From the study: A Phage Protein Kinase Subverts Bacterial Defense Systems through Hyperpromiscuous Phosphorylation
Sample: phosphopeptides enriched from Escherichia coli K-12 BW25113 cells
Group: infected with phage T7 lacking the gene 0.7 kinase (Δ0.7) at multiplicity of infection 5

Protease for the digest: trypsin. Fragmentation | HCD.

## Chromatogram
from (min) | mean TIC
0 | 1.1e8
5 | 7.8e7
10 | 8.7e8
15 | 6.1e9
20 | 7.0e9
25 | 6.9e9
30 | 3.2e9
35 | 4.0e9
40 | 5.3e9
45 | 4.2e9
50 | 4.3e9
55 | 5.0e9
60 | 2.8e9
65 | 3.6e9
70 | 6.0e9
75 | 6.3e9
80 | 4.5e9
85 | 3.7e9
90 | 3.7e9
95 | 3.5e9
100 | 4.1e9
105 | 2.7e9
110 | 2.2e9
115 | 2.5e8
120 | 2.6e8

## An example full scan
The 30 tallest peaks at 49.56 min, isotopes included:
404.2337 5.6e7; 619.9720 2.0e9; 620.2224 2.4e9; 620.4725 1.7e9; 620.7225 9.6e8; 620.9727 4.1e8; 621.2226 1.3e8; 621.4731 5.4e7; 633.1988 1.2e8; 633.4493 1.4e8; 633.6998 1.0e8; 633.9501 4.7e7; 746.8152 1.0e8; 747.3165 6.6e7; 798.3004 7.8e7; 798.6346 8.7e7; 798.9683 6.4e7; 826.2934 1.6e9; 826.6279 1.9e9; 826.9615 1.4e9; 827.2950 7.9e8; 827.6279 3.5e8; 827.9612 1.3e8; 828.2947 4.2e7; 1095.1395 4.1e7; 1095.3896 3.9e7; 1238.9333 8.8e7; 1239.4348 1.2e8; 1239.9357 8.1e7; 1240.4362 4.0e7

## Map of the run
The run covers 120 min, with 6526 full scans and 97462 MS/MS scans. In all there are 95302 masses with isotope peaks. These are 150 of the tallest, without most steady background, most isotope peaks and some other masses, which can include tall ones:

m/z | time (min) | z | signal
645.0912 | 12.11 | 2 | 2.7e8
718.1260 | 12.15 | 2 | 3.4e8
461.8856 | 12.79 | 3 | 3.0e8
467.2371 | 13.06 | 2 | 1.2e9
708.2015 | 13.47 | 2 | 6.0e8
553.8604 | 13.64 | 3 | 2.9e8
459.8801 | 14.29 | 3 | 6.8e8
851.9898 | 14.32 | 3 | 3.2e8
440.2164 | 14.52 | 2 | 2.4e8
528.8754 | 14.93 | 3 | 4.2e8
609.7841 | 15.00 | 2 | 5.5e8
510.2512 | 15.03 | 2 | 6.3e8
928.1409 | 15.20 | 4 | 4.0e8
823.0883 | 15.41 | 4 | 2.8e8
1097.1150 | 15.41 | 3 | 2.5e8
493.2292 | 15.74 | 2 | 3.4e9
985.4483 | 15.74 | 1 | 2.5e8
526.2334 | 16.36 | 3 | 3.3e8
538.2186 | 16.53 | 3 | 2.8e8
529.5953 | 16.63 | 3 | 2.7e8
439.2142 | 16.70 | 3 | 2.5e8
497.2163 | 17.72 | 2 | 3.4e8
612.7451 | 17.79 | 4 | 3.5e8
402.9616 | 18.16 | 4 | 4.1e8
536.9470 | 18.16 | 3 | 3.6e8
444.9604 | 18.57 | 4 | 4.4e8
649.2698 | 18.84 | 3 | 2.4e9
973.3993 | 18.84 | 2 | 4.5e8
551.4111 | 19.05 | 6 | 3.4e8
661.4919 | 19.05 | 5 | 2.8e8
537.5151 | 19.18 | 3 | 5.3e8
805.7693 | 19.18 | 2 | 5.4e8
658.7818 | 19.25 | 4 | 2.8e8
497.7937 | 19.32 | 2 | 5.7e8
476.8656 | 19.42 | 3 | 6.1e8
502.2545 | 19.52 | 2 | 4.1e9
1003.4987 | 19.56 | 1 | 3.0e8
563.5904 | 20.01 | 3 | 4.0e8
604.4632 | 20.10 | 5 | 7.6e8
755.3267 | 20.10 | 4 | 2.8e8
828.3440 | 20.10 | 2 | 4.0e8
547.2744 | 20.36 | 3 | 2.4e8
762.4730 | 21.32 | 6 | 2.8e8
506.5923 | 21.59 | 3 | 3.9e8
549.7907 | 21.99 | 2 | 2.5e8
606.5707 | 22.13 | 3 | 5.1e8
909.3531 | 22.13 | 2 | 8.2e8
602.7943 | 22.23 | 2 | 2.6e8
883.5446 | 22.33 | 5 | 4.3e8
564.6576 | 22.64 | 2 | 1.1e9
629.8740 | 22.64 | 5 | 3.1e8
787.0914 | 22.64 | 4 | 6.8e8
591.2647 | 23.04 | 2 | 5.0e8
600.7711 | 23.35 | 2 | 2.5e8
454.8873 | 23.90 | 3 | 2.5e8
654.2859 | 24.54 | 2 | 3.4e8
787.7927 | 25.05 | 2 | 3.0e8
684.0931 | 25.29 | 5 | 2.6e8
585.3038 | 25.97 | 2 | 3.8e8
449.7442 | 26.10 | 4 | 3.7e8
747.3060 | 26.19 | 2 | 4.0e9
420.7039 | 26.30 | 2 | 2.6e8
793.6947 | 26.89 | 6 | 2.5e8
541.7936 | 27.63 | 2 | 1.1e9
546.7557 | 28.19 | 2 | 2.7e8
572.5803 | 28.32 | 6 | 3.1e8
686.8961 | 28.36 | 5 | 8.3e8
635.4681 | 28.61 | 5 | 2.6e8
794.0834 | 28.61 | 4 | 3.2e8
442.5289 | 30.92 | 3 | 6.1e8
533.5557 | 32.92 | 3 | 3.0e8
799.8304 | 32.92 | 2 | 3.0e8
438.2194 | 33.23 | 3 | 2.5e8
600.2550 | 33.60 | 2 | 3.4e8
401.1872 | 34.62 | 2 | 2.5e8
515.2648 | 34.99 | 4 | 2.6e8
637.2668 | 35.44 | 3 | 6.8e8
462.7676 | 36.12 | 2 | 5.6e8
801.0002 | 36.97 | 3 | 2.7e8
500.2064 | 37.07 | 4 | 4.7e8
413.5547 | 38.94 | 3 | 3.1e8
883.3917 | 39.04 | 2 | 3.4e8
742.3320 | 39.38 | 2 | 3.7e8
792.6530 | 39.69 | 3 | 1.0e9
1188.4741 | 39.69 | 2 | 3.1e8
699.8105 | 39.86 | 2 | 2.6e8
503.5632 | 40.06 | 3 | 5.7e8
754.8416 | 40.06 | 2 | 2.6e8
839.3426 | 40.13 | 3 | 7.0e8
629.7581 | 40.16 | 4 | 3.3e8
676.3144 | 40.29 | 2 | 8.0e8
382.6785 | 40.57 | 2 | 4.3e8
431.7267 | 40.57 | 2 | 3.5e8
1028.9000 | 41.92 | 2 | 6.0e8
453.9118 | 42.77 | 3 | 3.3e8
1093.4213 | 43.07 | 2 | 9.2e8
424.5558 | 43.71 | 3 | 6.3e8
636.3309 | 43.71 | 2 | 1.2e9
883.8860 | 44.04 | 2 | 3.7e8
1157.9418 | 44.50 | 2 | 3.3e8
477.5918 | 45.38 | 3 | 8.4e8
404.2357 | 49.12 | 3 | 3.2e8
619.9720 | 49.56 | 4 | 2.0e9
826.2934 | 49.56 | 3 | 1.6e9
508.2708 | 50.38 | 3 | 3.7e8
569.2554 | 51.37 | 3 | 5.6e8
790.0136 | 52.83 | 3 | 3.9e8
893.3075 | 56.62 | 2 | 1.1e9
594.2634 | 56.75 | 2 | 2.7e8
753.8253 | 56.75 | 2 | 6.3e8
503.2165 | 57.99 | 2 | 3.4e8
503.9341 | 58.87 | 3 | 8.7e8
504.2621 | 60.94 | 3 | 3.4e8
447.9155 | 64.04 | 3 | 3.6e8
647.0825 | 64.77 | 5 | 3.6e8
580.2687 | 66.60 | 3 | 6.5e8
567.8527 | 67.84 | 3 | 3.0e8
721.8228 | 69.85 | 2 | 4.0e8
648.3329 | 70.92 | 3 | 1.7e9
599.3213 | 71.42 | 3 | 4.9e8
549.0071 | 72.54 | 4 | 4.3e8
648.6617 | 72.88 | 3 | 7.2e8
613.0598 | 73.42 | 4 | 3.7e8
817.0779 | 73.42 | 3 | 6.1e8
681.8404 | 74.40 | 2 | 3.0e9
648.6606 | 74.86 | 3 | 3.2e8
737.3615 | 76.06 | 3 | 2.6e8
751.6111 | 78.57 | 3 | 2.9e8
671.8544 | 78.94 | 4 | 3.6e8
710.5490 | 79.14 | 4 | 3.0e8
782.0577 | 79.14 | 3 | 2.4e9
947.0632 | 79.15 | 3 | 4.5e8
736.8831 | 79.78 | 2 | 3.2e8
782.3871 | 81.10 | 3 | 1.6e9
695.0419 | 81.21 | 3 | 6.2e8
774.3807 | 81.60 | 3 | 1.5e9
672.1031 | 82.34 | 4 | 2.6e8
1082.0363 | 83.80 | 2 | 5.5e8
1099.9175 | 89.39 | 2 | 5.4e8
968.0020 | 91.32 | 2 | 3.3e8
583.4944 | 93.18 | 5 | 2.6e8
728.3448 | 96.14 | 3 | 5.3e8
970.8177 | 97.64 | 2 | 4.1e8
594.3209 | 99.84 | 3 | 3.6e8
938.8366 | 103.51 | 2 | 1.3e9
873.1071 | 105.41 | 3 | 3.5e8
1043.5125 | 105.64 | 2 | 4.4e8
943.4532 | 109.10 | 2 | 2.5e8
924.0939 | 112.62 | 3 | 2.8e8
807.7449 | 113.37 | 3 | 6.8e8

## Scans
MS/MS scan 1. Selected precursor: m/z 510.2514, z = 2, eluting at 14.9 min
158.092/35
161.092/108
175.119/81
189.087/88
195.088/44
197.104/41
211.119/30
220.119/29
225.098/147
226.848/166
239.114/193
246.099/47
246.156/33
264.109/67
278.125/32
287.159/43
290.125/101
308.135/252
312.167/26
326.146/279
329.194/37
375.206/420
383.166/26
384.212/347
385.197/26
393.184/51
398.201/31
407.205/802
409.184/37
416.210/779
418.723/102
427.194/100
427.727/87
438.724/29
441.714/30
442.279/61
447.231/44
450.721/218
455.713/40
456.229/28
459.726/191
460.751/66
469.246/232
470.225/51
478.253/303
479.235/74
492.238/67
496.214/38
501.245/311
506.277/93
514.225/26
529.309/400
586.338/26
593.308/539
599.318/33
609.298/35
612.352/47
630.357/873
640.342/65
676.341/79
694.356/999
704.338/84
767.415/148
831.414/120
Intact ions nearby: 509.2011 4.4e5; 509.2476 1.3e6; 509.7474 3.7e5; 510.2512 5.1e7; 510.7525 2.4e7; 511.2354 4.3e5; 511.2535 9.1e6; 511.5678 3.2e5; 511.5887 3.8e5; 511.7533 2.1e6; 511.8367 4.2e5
Sequence: TSHTSIM[+15.9949]AR (confident)
Annotation: 694.356 = y6, 630.357 = y6-CH4SO, 407.205 = y7-H2O++, 416.210 = y7++, 593.308 = y5, 529.309 = y5-CH4SO, 384.212 = y7-CH4SO++, 501.245 = prec-H2O++, 478.253 = prec-CH4SO++, 326.146 = b3, 308.135 = b3-H2O, 450.721 = y8-H2O++, 239.114 = internal HT, 459.726 = y8++, 767.415 = y7-CH4SO, 225.098 = internal SH, 831.414 = y7, 161.092 = a2, 427.194 = b4, 506.277 = y4, 189.087 = b2, 427.727 = y8-CH4SO++, 175.119 = y1, 676.341 = y6-H2O, 442.279 = y4-CH4SO, 197.104 = internal SH-CO, 496.214 = b5-H2O, 329.194 = y3-CH4SO, 409.184 = b4-H2O, 609.298 = b6-H2O, 158.092 = y1-NH3, 246.156 = y2, 211.119 = internal HT-CO, 514.225 = b5

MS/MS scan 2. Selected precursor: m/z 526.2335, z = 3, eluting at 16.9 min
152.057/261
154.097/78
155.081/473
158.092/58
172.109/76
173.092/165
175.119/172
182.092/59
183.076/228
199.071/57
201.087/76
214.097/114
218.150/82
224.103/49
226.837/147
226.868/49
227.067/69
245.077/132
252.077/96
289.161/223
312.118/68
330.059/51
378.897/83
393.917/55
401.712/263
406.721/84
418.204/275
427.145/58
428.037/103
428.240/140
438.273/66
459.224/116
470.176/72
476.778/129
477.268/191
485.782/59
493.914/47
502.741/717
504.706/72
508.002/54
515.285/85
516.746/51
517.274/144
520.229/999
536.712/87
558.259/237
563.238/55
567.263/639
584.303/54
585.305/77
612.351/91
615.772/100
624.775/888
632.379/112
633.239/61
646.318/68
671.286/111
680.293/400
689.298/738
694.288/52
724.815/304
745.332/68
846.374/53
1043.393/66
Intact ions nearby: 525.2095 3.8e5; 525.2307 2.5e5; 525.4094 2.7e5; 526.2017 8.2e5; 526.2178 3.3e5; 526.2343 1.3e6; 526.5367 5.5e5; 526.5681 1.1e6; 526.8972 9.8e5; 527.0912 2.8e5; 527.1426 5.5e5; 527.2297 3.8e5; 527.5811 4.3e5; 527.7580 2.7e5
Sequence: QAEDESDREVEGGR (confident)
Annotation: 520.229 = prec-H2O+++, 624.775 = y11++, 689.298 = y12++, 502.741 = y9++, 567.263 = y10++, 680.293 = y12-H2O++, 724.815 = y13++, 418.204 = y4, 401.712 = y7++, 558.259 = y10-H2O++, 183.076 = b2-NH3, 289.161 = y3, 175.119 = y1, 173.092 = internal AE-CO, 517.274 = y5, 245.077 = internal ED, 459.224 = y8++, 615.772 = y11-H2O++, 172.109 = a2, 201.087 = internal AE, 227.067 = internal ED-H2O, 312.118 = b3-NH3, 646.318 = y6, 1043.393 = b9-NH3, 182.092 = b2-H2O, 427.145 = b4-NH3, 158.092 = y1-NH3

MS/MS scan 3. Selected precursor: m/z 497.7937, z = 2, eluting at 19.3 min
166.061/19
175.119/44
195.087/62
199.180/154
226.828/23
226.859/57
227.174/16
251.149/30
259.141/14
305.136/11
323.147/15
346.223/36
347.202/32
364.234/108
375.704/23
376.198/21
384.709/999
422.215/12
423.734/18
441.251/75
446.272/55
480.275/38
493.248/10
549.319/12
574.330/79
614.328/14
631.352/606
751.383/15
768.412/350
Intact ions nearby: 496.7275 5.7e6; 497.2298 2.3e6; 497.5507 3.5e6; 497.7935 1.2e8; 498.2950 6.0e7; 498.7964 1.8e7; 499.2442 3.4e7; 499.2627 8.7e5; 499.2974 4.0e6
Sequence: LIHGQVATR (confident)
Annotation: 384.709 = y7++, 631.352 = y6, 768.412 = y7, 199.180 = a2, 364.234 = b3, 574.330 = y5, 441.251 = y8++, 195.087 = internal HG, 446.272 = y4, 175.119 = y1, 346.223 = b3-H2O, 347.202 = y3, 251.149 = internal IH, 375.704 = y7-H2O++, 376.198 = y7-NH3++, 227.174 = b2, 751.383 = y7-NH3, 323.147 = internal HGQ, 259.141 = y2-NH3, 614.328 = y6-NH3, 549.319 = b5, 422.215 = internal HGQV

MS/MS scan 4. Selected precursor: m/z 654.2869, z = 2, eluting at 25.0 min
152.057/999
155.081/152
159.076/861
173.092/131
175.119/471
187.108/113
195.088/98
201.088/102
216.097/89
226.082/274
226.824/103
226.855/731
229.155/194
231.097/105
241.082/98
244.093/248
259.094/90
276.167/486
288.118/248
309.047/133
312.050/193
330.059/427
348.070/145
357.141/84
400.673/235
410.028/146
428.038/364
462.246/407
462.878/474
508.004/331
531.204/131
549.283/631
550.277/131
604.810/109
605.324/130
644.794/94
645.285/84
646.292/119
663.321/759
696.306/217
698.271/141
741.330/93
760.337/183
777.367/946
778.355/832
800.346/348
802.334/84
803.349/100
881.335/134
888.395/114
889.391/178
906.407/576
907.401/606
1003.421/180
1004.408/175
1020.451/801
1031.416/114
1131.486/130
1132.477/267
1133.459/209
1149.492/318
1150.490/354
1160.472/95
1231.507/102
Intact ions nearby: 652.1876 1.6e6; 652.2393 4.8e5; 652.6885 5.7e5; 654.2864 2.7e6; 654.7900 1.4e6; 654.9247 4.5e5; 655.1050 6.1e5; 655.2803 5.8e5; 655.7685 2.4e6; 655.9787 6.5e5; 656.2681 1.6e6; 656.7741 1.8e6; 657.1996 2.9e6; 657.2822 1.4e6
Sequence: SAENENNSWTR (confident)
Annotation: 777.367 = y6, 159.076 = b2, 1020.451 = y8, 663.321 = y5, 549.283 = y4, 906.407 = y7, 276.167 = y2, 175.119 = y1, 462.246 = y3, 1150.490 = y9 isotope, 1149.492 = y9, 226.082 = internal EN-H2O, 1132.477 = y9-NH3, 288.118 = b3, 244.093 = internal EN, 1133.459 = b10, 760.337 = y6-NH3, 1003.421 = y8-NH3, 173.092 = internal AE-CO, 531.204 = b5, 1131.486 = y9-H2O, 646.292 = y5-NH3, 888.395 = y7-H2O, 201.088 = internal AE, 216.097 = internal EN-CO, 645.285 = prec-H2O++

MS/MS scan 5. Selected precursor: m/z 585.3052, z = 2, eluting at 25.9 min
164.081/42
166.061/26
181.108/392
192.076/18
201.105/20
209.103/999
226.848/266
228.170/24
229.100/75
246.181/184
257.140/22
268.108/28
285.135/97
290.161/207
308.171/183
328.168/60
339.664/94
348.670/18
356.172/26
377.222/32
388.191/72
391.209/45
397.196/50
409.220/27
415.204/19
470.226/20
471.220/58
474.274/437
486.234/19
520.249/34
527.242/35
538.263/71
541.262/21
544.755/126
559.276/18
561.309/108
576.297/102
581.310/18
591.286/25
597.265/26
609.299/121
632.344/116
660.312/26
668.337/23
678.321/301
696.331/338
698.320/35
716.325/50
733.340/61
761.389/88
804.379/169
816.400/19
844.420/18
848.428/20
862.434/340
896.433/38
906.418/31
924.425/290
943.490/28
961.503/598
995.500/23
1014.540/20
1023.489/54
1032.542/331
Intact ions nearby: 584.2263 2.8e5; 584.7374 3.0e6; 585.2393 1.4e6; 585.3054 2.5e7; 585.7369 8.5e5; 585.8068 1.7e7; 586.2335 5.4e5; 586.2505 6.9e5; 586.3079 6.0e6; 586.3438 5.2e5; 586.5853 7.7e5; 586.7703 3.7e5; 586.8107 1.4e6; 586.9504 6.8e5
Sequence: HAVTEASPMVK (confident)
Annotation: 209.103 = b2, 961.503 = y9, 474.274 = y4, 181.108 = a2, 862.434 = y8, 696.331 = b7, 1032.542 = y10, 678.321 = b7-H2O, 924.425 = b9, 290.161 = b3-H2O, 246.181 = y2, 308.171 = b3, 609.299 = b6, 632.344 = y6, 561.309 = y5, 576.297 = prec-H2O++, 339.664 = b7-H2O++, 761.389 = y7, 229.100 = internal PM, 388.191 = b8-H2O++, 538.263 = b5, 328.168 = internal PMV, 1023.489 = b10, 397.196 = b8++, 391.209 = b4-H2O, 896.433 = a9, 520.249 = b5-H2O, 377.222 = y3, 906.418 = b9-H2O, 943.490 = y9-H2O, 409.220 = b4, 591.286 = b6-H2O, 228.170 = y2-H2O, 995.500 = a10, 668.337 = a7, 201.105 = internal PM-CO, 415.204 = internal SPMV, 844.420 = y8-H2O, 348.670 = b7++

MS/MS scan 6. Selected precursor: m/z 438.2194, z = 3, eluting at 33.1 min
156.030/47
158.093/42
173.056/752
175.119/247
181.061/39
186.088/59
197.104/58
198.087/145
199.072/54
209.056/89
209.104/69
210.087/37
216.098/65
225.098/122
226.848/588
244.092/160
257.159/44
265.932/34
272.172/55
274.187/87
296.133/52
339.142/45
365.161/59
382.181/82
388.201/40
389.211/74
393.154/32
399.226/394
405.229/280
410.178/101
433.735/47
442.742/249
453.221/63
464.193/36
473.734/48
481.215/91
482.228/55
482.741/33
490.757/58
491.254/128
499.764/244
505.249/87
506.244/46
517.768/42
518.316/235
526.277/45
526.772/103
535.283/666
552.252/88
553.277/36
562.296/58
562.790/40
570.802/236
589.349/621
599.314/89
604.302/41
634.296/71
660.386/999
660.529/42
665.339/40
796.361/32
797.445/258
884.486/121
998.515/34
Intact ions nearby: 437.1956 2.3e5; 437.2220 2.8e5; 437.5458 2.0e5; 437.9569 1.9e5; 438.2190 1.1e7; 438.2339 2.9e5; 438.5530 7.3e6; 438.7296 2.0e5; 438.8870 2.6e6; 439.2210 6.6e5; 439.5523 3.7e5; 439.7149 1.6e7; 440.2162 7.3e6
Sequence: DGAANSHAAIMVR (confident)
Annotation: 660.386 = y6, 173.056 = b2, 535.283 = y10++, 589.349 = y5, 399.226 = y7++, 405.229 = y3, 797.445 = y7, 442.742 = y8++, 175.119 = y1, 499.764 = y9++, 570.802 = y11++, 518.316 = y4, 244.092 = b3, 491.254 = y9-NH3++, 225.098 = internal SH, 884.486 = y8, 526.772 = y10-NH3++, 410.178 = internal ANSH, 599.314 = y12++, 274.187 = y2, 209.104 = internal HA, 216.098 = a3, 186.088 = internal AN, 490.757 = y9-H2O++, 197.104 = internal SH-CO, 433.735 = y8-H2O++, 339.142 = internal NSH, 526.277 = y10-H2O++, 257.159 = y2-NH3, 158.093 = y1-NH3, 388.201 = y3-NH3, 998.515 = y9

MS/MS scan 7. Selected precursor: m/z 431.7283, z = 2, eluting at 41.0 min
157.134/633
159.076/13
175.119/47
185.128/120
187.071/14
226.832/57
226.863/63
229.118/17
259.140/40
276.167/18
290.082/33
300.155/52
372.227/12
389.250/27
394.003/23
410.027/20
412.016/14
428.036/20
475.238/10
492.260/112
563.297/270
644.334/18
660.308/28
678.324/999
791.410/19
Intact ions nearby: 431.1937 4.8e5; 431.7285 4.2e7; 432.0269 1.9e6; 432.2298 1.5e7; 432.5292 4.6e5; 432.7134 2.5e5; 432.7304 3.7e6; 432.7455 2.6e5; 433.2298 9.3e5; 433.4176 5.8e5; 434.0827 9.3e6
Sequence: AIDACITR (confident)
Annotation: 678.324 = y6, 157.134 = a2, 563.297 = y5, 185.128 = b2, 492.260 = y4, 300.155 = b3, 175.119 = y1, 259.140 = y2-NH3, 290.082 = internal DAC, 660.308 = y6-H2O, 389.250 = y3, 791.410 = y7, 276.167 = y2, 229.118 = internal ID, 187.071 = internal DA, 159.076 = internal DA-CO, 372.227 = y3-NH3, 475.238 = y4-NH3

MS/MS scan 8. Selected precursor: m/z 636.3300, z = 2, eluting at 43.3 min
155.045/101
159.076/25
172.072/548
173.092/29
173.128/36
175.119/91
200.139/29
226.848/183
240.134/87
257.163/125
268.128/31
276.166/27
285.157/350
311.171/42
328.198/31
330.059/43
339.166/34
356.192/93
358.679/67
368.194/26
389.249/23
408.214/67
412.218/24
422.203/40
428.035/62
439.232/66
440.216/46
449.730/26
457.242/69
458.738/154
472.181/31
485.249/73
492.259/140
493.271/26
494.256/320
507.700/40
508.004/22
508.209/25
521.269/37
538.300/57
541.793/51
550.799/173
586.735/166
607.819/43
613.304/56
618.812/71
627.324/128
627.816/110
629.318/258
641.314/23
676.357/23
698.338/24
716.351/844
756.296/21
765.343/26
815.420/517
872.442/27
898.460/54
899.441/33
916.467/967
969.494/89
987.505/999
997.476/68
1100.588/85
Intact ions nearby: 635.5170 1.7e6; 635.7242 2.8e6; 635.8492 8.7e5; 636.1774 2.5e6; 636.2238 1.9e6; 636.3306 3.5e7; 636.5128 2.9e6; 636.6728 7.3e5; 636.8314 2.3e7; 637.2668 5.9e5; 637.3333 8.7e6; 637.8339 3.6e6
Sequence: GNIATVSHCITR (confident)
Annotation: 987.505 = y9, 916.467 = y8, 716.351 = y6, 172.072 = b2, 815.420 = y7, 285.157 = b3, 494.256 = y9++, 629.318 = y5, 550.799 = y10++, 458.738 = y8++, 492.259 = y4, 627.324 = prec-H2O++, 257.163 = a3, 627.816 = prec-NH3++, 155.045 = b2-NH3, 356.192 = b4, 175.119 = y1, 969.494 = y9-H2O, 1100.588 = y10, 485.249 = y9-H2O++, 457.242 = b5, 408.214 = y7++, 358.679 = y6++, 439.232 = b5-H2O, 538.300 = b6-H2O, 898.460 = y8-H2O, 541.793 = y10-H2O++, 440.216 = b5-NH3, 607.819 = y11++, 339.166 = b4-NH3, 899.441 = y8-NH3, 328.198 = a4, 268.128 = b3-NH3, 173.092 = internal AT, 276.166 = y2, 449.730 = y8-H2O++, 698.338 = y6-H2O, 389.249 = y3

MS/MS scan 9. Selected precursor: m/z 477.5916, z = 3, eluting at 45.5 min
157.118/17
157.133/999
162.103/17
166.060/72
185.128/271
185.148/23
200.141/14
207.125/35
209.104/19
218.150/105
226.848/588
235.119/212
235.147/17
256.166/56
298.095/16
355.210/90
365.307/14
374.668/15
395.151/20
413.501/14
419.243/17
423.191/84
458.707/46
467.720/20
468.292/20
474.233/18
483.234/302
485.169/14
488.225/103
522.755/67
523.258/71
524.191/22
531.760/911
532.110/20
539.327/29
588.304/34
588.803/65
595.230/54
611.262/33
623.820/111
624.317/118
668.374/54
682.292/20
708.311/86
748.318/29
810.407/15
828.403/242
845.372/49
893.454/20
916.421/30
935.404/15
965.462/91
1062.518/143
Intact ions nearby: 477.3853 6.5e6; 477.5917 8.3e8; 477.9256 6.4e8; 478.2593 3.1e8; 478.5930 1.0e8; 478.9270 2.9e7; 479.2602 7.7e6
Sequence: AIAIPHC[+57.0215]EAIHAK (confident)
Annotation: 157.133 = a2, 531.760 = y9++, 483.234 = y8++, 185.128 = b2, 828.403 = y7, 235.119 = internal PH, 1062.518 = y9, 624.317 = y11++ isotope, 623.820 = y11++, 218.150 = y2, 965.462 = y8, 355.210 = y3, 708.311 = internal PHC[+57.0215]EAI, 523.258 = y9-H2O++ isotope, 522.755 = y9-H2O++, 256.166 = b3, 668.374 = y6, 595.230 = internal PHC[+57.0215]EA, 207.125 = internal PH-CO, 588.304 = y10++, 539.327 = y5, 524.191 = internal PHC[+57.0215]E, 395.151 = internal PHC[+57.0215], 468.292 = y4, 209.104 = internal HA, 474.233 = y8-H2O++, 419.243 = internal AIPH, 298.095 = internal HC[+57.0215], 200.141 = y2-H2O

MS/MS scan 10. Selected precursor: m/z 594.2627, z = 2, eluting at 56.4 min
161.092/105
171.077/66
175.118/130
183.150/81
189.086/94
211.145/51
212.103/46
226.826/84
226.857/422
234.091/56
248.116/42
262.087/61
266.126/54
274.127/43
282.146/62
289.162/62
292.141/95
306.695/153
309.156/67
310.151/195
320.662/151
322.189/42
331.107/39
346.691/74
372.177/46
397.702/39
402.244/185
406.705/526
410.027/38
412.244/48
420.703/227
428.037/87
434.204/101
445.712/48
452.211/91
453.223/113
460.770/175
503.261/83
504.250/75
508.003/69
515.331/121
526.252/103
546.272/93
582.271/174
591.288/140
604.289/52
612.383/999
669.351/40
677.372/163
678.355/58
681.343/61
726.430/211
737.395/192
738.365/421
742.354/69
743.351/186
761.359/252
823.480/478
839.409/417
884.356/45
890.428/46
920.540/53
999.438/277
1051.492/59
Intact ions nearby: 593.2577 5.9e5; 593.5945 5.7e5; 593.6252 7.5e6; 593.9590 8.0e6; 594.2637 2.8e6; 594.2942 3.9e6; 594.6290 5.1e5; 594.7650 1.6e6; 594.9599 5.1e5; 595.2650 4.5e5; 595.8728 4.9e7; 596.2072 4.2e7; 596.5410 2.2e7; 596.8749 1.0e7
Sequence: STC[+57.0215]TGVEMFR (confident)
Annotation: 738.365 = y6, 839.409 = y7, 999.438 = y8, 582.271 = y4, 175.118 = y1, 453.223 = y3, 161.092 = a2, 189.086 = b2, 171.077 = b2-H2O, 681.343 = y5, 322.189 = y2, 331.107 = b3-H2O

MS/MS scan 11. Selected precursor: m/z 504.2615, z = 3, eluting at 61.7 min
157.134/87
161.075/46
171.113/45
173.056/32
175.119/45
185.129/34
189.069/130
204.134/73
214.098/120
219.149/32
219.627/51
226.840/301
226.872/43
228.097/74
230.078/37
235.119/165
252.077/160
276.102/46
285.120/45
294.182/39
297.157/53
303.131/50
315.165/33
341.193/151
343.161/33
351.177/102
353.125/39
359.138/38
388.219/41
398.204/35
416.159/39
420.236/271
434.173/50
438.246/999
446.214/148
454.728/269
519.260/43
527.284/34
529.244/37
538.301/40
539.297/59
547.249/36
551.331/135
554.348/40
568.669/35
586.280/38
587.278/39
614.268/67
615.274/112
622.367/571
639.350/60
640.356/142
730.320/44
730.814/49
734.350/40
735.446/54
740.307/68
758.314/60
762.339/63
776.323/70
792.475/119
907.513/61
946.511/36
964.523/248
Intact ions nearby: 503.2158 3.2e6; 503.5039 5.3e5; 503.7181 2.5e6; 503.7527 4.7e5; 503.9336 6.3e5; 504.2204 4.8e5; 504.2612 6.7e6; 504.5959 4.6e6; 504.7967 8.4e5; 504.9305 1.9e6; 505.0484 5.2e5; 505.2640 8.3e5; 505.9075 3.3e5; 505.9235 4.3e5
Sequence: MGSTGIGN[+0.9840]GIAIPHGK (confident)
Annotation: 438.246 = y4, 622.367 = y6, 420.236 = y4-H2O, 964.523 = y10, 235.119 = internal PH, 341.193 = y3, 551.331 = y5, 189.069 = b2, 792.475 = y8, 157.134 = internal IA-CO, 204.134 = y2, 776.323 = b9, 907.513 = y9, 758.314 = b9-H2O, 735.446 = y7, 219.627 = y4++, 303.131 = internal GSTG, 434.173 = b5, 276.102 = b3, 161.075 = a2, 171.113 = internal GI, 519.260 = a6, 416.159 = b5-H2O, 359.138 = b4-H2O, 230.078 = internal GN[+0.9840]G, 529.244 = b6-H2O, 547.249 = b6, 185.129 = internal IA, 343.161 = internal GIGN[+0.9840], 173.056 = internal GN[+0.9840]

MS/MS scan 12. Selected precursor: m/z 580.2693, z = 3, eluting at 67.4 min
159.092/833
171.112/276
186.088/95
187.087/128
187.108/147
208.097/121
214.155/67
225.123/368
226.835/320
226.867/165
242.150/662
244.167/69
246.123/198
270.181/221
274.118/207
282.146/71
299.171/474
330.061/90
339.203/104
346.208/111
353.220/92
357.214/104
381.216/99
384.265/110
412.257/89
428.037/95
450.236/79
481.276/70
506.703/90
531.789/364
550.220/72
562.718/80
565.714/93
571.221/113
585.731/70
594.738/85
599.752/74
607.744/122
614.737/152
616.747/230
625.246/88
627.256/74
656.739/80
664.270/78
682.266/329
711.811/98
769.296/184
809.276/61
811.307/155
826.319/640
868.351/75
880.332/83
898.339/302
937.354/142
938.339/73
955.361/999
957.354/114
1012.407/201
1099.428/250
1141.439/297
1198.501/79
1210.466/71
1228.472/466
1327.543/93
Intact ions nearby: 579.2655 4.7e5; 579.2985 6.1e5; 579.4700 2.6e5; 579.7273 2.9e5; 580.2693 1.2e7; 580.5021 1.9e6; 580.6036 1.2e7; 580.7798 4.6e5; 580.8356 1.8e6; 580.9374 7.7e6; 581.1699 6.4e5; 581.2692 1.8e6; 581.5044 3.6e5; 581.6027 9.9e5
Sequence: LQGIVSWGSGC[+305.0682]AQK (probable)
Annotation: 955.361 = y7, 159.092 = immonium W, 242.150 = b2, 299.171 = b3, 1228.472 = y9, 225.123 = b2-NH3, 898.339 = y6, 1141.439 = y8, 171.112 = internal GI, 270.181 = internal GIV, 274.118 = internal SW, 246.123 = internal SW-CO, 811.307 = y5, 614.737 = y9++, 187.108 = internal VS, 937.354 = y7-H2O, 571.221 = y8++, 346.208 = y3, 357.214 = internal GIVS, 711.811 = y11-H2O++, 186.088 = internal QG, 1327.543 = y10, 412.257 = b4, 880.332 = y6-H2O, 664.270 = y10++, 938.339 = y7-NH3, 1210.466 = y9-H2O, 282.146 = b3-NH3, 214.155 = a2

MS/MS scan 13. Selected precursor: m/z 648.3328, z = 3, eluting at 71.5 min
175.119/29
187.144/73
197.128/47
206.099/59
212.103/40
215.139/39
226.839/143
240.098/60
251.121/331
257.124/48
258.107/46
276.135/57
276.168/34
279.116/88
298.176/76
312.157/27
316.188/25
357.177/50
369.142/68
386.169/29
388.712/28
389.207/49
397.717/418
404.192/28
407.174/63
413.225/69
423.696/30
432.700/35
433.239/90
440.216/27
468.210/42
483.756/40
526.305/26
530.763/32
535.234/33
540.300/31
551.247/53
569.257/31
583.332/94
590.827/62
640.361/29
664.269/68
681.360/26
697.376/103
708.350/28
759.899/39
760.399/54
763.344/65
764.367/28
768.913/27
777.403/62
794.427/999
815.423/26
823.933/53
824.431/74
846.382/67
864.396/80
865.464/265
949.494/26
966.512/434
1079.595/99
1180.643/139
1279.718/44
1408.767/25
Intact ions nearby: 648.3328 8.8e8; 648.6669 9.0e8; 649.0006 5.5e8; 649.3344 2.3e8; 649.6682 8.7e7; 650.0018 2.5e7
Sequence: MFQQEVTITAPNGLHTR (confident)
Annotation: 794.427 = y7, 966.512 = y9, 397.717 = y7++, 251.121 = a2, 865.464 = y8, 1180.643 = y11, 697.376 = y6, 1079.595 = y10, 583.332 = y5, 433.239 = y8++, 279.116 = b2, 864.396 = b7, 298.176 = internal TIT-H2O, 824.431 = y15-NH3++, 187.144 = internal TI-CO, 413.225 = y3, 664.269 = b5, 846.382 = b7-H2O, 763.344 = b6, 407.174 = b3, 777.403 = y7-NH3, 590.827 = y11++, 240.098 = internal QE-H2O, 276.135 = internal FQ, 760.399 = y14-NH3++, 823.933 = y15-H2O++, 357.177 = internal QEV, 389.207 = y7-NH3++, 257.124 = internal QQ, 197.128 = internal TI-H2O, 258.107 = internal QE, 1279.718 = y12, 212.103 = internal PN, 483.756 = y9++, 759.899 = y14-H2O++, 215.139 = internal TI, 276.168 = y2, 535.234 = b4, 540.300 = y10++, 175.119 = y1, 640.361 = y12++, 386.169 = internal QQE, 388.712 = y7-H2O++, 404.192 = internal FQQ, 768.913 = y14++, 949.494 = y9-NH3, 526.305 = y4, 316.188 = internal TIT, 1408.767 = y13

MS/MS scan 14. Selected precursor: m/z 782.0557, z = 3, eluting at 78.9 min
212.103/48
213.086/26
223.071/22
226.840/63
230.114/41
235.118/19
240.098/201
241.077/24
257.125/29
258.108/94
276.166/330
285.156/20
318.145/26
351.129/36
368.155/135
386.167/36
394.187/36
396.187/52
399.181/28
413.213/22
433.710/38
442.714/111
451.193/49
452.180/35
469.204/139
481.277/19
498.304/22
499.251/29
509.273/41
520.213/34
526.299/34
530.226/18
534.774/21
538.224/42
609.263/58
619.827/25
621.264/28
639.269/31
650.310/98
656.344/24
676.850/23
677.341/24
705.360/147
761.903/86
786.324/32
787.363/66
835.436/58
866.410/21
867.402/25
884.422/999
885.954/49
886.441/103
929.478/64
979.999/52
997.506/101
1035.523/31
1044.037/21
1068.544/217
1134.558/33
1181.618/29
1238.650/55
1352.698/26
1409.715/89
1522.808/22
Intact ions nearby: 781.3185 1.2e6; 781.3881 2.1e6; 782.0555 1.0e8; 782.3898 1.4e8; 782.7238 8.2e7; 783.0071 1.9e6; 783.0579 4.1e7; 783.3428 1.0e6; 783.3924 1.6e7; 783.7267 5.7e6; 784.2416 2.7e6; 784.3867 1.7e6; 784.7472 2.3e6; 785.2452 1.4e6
Sequence: EQQTSTFLGNGIAIPHGTTDTR (confident)
Annotation: 884.422 = y8, 276.166 = y2, 1068.544 = y10, 240.098 = b2-H2O, 705.360 = y14++, 469.204 = b4-H2O, 368.155 = b3-H2O, 442.714 = y8++, 997.506 = y9, 650.310 = y6, 258.108 = b2, 1409.715 = y14, 761.903 = y15++, 787.363 = y7, 929.478 = y18++, 835.436 = y16++, 609.263 = internal PHGTTD, 1238.650 = y12, 979.999 = y19++, 885.954 = y17++, 230.114 = a2, 433.710 = y8-H2O++, 386.167 = b3, 394.187 = y7++, 1035.523 = y20-NH3++, 1181.618 = y11, 499.251 = y9++, 257.125 = internal QQ, 1352.698 = y13, 867.402 = y8-NH3, 619.827 = y12++, 676.850 = y13++, 1522.808 = y15, 1044.037 = y20++, 534.774 = y10++, 866.410 = y8-H2O, 285.156 = internal LGN, 235.118 = internal PH

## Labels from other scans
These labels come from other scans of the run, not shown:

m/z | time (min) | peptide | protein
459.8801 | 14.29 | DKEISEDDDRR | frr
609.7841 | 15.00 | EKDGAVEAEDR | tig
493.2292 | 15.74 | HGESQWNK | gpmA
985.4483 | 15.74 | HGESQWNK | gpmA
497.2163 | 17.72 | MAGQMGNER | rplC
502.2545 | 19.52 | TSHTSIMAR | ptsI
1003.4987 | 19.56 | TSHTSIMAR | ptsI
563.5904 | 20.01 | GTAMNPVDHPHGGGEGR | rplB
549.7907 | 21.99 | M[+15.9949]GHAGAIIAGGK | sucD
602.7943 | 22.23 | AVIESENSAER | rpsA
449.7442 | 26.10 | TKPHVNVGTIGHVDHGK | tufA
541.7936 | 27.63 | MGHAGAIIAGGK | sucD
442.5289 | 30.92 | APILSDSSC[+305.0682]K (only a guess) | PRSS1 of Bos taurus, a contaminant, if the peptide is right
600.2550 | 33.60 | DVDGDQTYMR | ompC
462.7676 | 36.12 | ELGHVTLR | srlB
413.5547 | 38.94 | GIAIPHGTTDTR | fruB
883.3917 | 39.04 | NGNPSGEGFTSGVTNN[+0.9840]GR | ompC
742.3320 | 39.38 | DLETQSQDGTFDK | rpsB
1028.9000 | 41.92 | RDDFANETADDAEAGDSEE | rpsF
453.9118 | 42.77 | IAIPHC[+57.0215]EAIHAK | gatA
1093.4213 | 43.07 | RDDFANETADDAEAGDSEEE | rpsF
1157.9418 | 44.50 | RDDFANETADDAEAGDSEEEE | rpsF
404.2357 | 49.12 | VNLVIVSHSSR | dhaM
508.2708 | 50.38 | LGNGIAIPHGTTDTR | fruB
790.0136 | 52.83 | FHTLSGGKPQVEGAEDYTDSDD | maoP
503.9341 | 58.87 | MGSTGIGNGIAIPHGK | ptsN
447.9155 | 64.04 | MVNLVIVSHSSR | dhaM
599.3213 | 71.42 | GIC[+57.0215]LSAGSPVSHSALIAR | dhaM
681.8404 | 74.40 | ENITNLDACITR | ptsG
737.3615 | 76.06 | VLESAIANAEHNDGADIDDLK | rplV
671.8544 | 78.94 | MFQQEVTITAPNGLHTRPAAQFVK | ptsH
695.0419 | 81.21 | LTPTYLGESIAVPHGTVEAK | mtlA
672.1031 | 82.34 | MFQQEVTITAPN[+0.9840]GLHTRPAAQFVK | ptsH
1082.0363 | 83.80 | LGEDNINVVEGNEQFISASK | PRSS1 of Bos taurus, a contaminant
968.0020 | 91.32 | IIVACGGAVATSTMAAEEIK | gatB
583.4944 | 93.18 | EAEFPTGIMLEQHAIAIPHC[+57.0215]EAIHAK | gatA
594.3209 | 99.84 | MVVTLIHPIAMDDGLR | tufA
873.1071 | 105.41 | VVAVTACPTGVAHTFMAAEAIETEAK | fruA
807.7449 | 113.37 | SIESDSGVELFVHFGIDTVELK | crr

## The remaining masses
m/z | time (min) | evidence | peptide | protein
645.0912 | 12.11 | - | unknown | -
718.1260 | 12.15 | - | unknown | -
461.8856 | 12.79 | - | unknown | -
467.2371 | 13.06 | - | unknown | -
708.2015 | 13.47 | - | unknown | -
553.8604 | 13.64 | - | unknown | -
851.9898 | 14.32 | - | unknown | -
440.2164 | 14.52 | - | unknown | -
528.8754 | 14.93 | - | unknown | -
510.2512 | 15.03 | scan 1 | TSHTSIM[+15.9949]AR | ptsI
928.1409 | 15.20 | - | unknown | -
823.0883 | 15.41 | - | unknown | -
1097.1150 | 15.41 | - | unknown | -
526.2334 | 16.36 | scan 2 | QAEDESDREVEGGR | infB
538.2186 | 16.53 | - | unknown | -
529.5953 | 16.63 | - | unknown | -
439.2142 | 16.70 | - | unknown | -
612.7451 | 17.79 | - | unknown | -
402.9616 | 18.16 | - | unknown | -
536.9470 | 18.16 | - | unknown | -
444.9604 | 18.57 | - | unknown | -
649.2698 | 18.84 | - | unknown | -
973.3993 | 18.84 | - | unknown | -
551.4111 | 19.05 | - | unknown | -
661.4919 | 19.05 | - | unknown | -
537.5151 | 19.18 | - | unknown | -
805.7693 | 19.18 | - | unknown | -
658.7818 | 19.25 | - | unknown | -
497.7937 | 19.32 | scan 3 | LIHGQVATR | manX
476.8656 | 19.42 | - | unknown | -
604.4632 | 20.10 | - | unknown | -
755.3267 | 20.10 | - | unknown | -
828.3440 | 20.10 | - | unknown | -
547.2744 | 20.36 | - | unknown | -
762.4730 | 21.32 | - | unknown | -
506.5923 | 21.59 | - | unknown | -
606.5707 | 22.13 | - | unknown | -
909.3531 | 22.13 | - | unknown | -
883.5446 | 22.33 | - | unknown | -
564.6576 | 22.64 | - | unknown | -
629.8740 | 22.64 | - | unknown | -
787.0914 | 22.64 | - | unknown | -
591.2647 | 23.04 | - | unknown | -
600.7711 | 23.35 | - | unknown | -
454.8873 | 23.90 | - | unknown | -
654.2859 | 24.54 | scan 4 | SAENENNSWTR | ompC
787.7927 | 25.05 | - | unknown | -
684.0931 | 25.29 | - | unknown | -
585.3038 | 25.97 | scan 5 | HAVTEASPMVK | rpsF
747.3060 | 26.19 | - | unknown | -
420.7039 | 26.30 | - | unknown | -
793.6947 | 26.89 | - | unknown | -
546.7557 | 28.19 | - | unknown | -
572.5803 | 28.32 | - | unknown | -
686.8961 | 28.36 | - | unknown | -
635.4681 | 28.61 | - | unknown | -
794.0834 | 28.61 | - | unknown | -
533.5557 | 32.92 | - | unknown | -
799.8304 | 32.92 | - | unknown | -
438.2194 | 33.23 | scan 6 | DGAANSHAAIMVR | ptsP
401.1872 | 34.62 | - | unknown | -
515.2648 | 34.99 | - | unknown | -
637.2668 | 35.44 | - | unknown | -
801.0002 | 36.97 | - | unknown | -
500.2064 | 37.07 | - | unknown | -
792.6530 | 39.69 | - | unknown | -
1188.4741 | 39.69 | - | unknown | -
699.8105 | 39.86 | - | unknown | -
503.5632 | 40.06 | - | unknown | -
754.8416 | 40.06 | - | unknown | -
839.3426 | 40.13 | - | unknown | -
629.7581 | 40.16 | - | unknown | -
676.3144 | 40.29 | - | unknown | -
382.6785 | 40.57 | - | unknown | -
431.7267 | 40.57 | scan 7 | AIDACITR | nagE
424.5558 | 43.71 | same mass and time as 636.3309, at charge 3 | GNIATVSHCITR | treB
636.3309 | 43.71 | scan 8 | GNIATVSHCITR | treB
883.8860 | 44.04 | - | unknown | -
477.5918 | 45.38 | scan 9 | AIAIPHC[+57.0215]EAIHAK | gatA
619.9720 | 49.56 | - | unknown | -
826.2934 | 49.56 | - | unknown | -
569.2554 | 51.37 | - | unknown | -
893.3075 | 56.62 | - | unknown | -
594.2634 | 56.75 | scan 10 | STC[+57.0215]TGVEMFR | tufA
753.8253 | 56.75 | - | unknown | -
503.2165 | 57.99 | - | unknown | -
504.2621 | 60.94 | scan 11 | MGSTGIGN[+0.9840]GIAIPHGK | ptsN
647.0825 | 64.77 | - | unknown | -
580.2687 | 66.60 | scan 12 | LQGIVSWGSGC[+305.0682]AQK | PRSS1 of Bos taurus, a contaminant
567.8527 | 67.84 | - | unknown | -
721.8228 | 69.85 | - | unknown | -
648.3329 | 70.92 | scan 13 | MFQQEVTITAPNGLHTR | ptsH
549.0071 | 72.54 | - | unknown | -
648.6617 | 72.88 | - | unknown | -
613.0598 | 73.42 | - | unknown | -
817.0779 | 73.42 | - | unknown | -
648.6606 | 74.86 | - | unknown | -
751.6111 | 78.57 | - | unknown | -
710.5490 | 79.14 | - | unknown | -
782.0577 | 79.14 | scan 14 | EQQTSTFLGNGIAIPHGTTDTR | fruB
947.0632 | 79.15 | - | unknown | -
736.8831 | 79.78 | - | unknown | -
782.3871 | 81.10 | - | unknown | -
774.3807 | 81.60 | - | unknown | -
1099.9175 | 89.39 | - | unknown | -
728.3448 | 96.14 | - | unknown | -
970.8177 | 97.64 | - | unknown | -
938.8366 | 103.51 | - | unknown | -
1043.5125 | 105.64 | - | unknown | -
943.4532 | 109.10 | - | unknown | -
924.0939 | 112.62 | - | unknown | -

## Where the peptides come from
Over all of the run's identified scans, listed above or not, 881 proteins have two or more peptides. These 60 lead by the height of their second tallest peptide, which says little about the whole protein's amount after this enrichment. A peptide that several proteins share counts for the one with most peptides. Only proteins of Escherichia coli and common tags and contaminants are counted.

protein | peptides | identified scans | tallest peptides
Serine protease 1 (PRSS1, P00760, Bos taurus), a common contaminant | 32 | 115 | 6.5e8 6.1e8 5.5e8
Small ribosomal subunit protein bS6 (rpsF, P02358) | 33 | 116 | 9.2e8 6.0e8 3.8e8
Multiphosphoryl transfer protein (fruB, P69812) | 32 | 105 | 2.4e9 3.7e8 3.1e8
Elongation factor Tu (tufA, P0A6N3) | 71 | 193 | 3.7e8 3.6e8 3.5e8
Phosphocarrier protein HPr (ptsH, P0AA06) | 24 | 138 | 1.7e9 3.6e8 1.3e8
PEP-dependent dihydroxyacetone kinase, phosphoryl donor subunit DhaM (dhaM, P37349) | 25 | 77 | 4.9e8 3.6e8 3.2e8
Outer membrane porin C (ompC, P06996) | 34 | 102 | 3.4e8 3.4e8 3.4e8
PTS system galactitol-specific EIIA component (gatA, P69814) | 22 | 71 | 8.4e8 3.3e8 2.6e8
Ribosome-recycling factor (frr, P0A807) | 9 | 14 | 6.8e8 2.4e8 1.7e7
Large ribosomal subunit protein uL2 (rplB, P60424) | 45 | 75 | 4.0e8 2.3e8 1.5e8
Small ribosomal subunit protein uS2 (rpsB, P0A7V2) | 29 | 58 | 3.7e8 2.2e8 7.7e7
Phosphoenolpyruvate-protein phosphotransferase (ptsI, P08839) | 32 | 90 | 4.1e9 2.1e8 9.2e7
PTS system mannose-specific EIIAB component (manX, P69799) | 20 | 68 | 5.7e8 1.9e8 6.3e7
Small ribosomal subunit protein bS1 (rpsA, P0AG69) | 59 | 172 | 2.6e8 1.8e8 1.5e8
Nitrogen regulatory protein (ptsN, P69829) | 13 | 50 | 8.7e8 1.7e8 2.4e7
Outer membrane protein A (ompA, P0A911) | 39 | 86 | 1.7e8 1.5e8 1.3e8
Trigger factor (tig, P0A851) | 45 | 100 | 5.5e8 1.4e8 7.4e7
Large ribosomal subunit protein uL22 (rplV, P61177) | 16 | 35 | 2.6e8 1.4e8 2.6e7
Glyceraldehyde-3-phosphate dehydrogenase A (gapA, P0A9B4) | 39 | 88 | 1.4e8 1.3e8 9.5e7
Small ribosomal subunit protein uS3 (rpsC, P0A7V5) | 34 | 54 | 2.3e8 1.3e8 1.3e8
Small ribosomal subunit protein uS5 (rpsE, P0A7W3) | 21 | 42 | 1.6e8 1.3e8 1.2e8
Translation initiation factor IF-2 (infB, P0A706) | 56 | 72 | 3.3e8 1.1e8 4.0e7
Chaperonin GroEL (groEL, P0A6F7) | 46 | 83 | 1.2e8 1.0e8 9.3e7
Elongation factor G (fusA, P0A6N0) | 64 | 144 | 1.2e8 9.9e7 5.5e7
Large ribosomal subunit protein bL25 (rplY, P68919) | 15 | 30 | 1.5e8 9.6e7 7.8e7
Small ribosomal subunit protein uS7 (rpsG, P02359) | 21 | 33 | 1.9e8 9.2e7 3.9e7
Large ribosomal subunit protein uL6 (rplF, P0AG57) | 17 | 29 | 9.8e7 9.2e7 3.4e7
Large ribosomal subunit protein uL1 (rplA, P0A7L2) | 31 | 119 | 9.8e7 9.0e7 7.7e7
Chaperone protein DnaK (dnaK, P0A6Z0) | 53 | 97 | 1.0e8 8.4e7 8.1e7
Large ribosomal subunit protein uL3 (rplC, P60440) | 19 | 36 | 3.4e8 7.8e7 6.6e7
Elongation factor Ts (tsf, P0A6P3) | 34 | 99 | 1.7e8 7.5e7 5.8e7
DNA-binding protein H-NS (hns, P0ACG0) | 12 | 25 | 1.9e8 7.4e7 6.4e7
Large ribosomal subunit protein bL12 (rplL, P0A7K4) | 21 | 84 | 9.6e7 6.7e7 6.4e7
DNA-directed RNA polymerase subunit alpha (rpoA, P0A7Z6) | 24 | 39 | 8.4e7 6.7e7 2.3e7
Large ribosomal subunit protein bL19 (rplS, P0A7K8) | 13 | 24 | 8.2e7 6.5e7 3.8e7
Large ribosomal subunit protein uL5 (rplE, P62401) | 29 | 60 | 1.3e8 6.4e7 6.2e7
Outer membrane porin F (ompF, P02931) | 25 | 63 | 6.3e7 6.1e7 5.3e7
Small ribosomal subunit protein uS9 (rpsI, P0A7X5) | 11 | 25 | 1.3e8 6.0e7 4.3e7
Small ribosomal subunit protein uS8 (rpsH, P0A7W9) | 20 | 59 | 1.1e8 5.5e7 3.5e7
Macrodomain Ori protein (maoP, P0ADN4) | 14 | 25 | 3.9e8 5.5e7 4.4e7
DNA-directed RNA polymerase subunit beta' (rpoC, P0A8T8) | 77 | 97 | 7.2e7 5.4e7 1.9e7
Pyruvate dehydrogenase E1 component (aceE, P0AFG9) | 70 | 134 | 7.2e7 5.3e7 4.4e7
Small ribosomal subunit protein uS4 (rpsD, P0A7W0) | 21 | 39 | 1.8e8 5.2e7 4.8e7
Cold shock-like protein CspE (cspE, P0A974) | 7 | 25 | 6.3e7 5.0e7 6.2e6
Large ribosomal subunit protein bL32 (rpmF, P0A7N5) | 5 | 10 | 5.6e7 5.0e7 9.7e6
DNA-directed RNA polymerase subunit beta (rpoB, P0A8V4) | 69 | 107 | 5.7e7 4.8e7 3.5e7
Enolase (eno, P0A6Q1) | 32 | 67 | 5.7e7 4.7e7 3.4e7
Large ribosomal subunit protein uL10 (rplJ, P0A7J5) | 18 | 30 | 2.4e8 4.7e7 4.6e7
Small ribosomal subunit protein bS21 (rpsU, P68681) | 6 | 6 | 7.0e7 4.7e7 6.8e6
Alkyl hydroperoxide reductase C (ahpC, P0AE10) | 18 | 29 | 1.2e8 4.4e7 3.5e7
Large ribosomal subunit protein uL4 (rplD, P60725) | 20 | 27 | 9.6e7 4.4e7 2.3e7
Small ribosomal subunit protein uS11 (rpsK, P0A7S1) | 12 | 56 | 9.0e7 4.3e7 3.5e7
Small ribosomal subunit protein uS10 (rpsJ, P0A7R7) | 12 | 21 | 7.8e7 4.3e7 2.8e7
Small ribosomal subunit protein bS20 (rpsT, P0A7U9) | 9 | 20 | 1.5e8 4.3e7 4.0e7
Polyribonucleotide nucleotidyltransferase (pnp, Q8X9M3) | 27 | 59 | 1.2e8 4.2e7 2.3e7
ATP synthase subunit beta (atpD, P0ABB6) | 24 | 45 | 9.8e7 4.2e7 3.4e7
Acyl carrier protein (acpP, P0A6B0) | 3 | 8 | 4.9e7 4.1e7 2.5e7
Dihydrolipoyllysine-residue acetyltransferase component of pyruvate dehydrogenase complex (aceF, P06959) | 48 | 77 | 5.6e7 4.0e7 4.0e7
Small ribosomal subunit protein uS13 (rpsM, P0A7T1) | 14 | 28 | 4.2e7 4.0e7 2.7e7
Large ribosomal subunit protein uL13 (rplM, P0AA12) | 18 | 25 | 6.3e7 3.9e7 3.3e7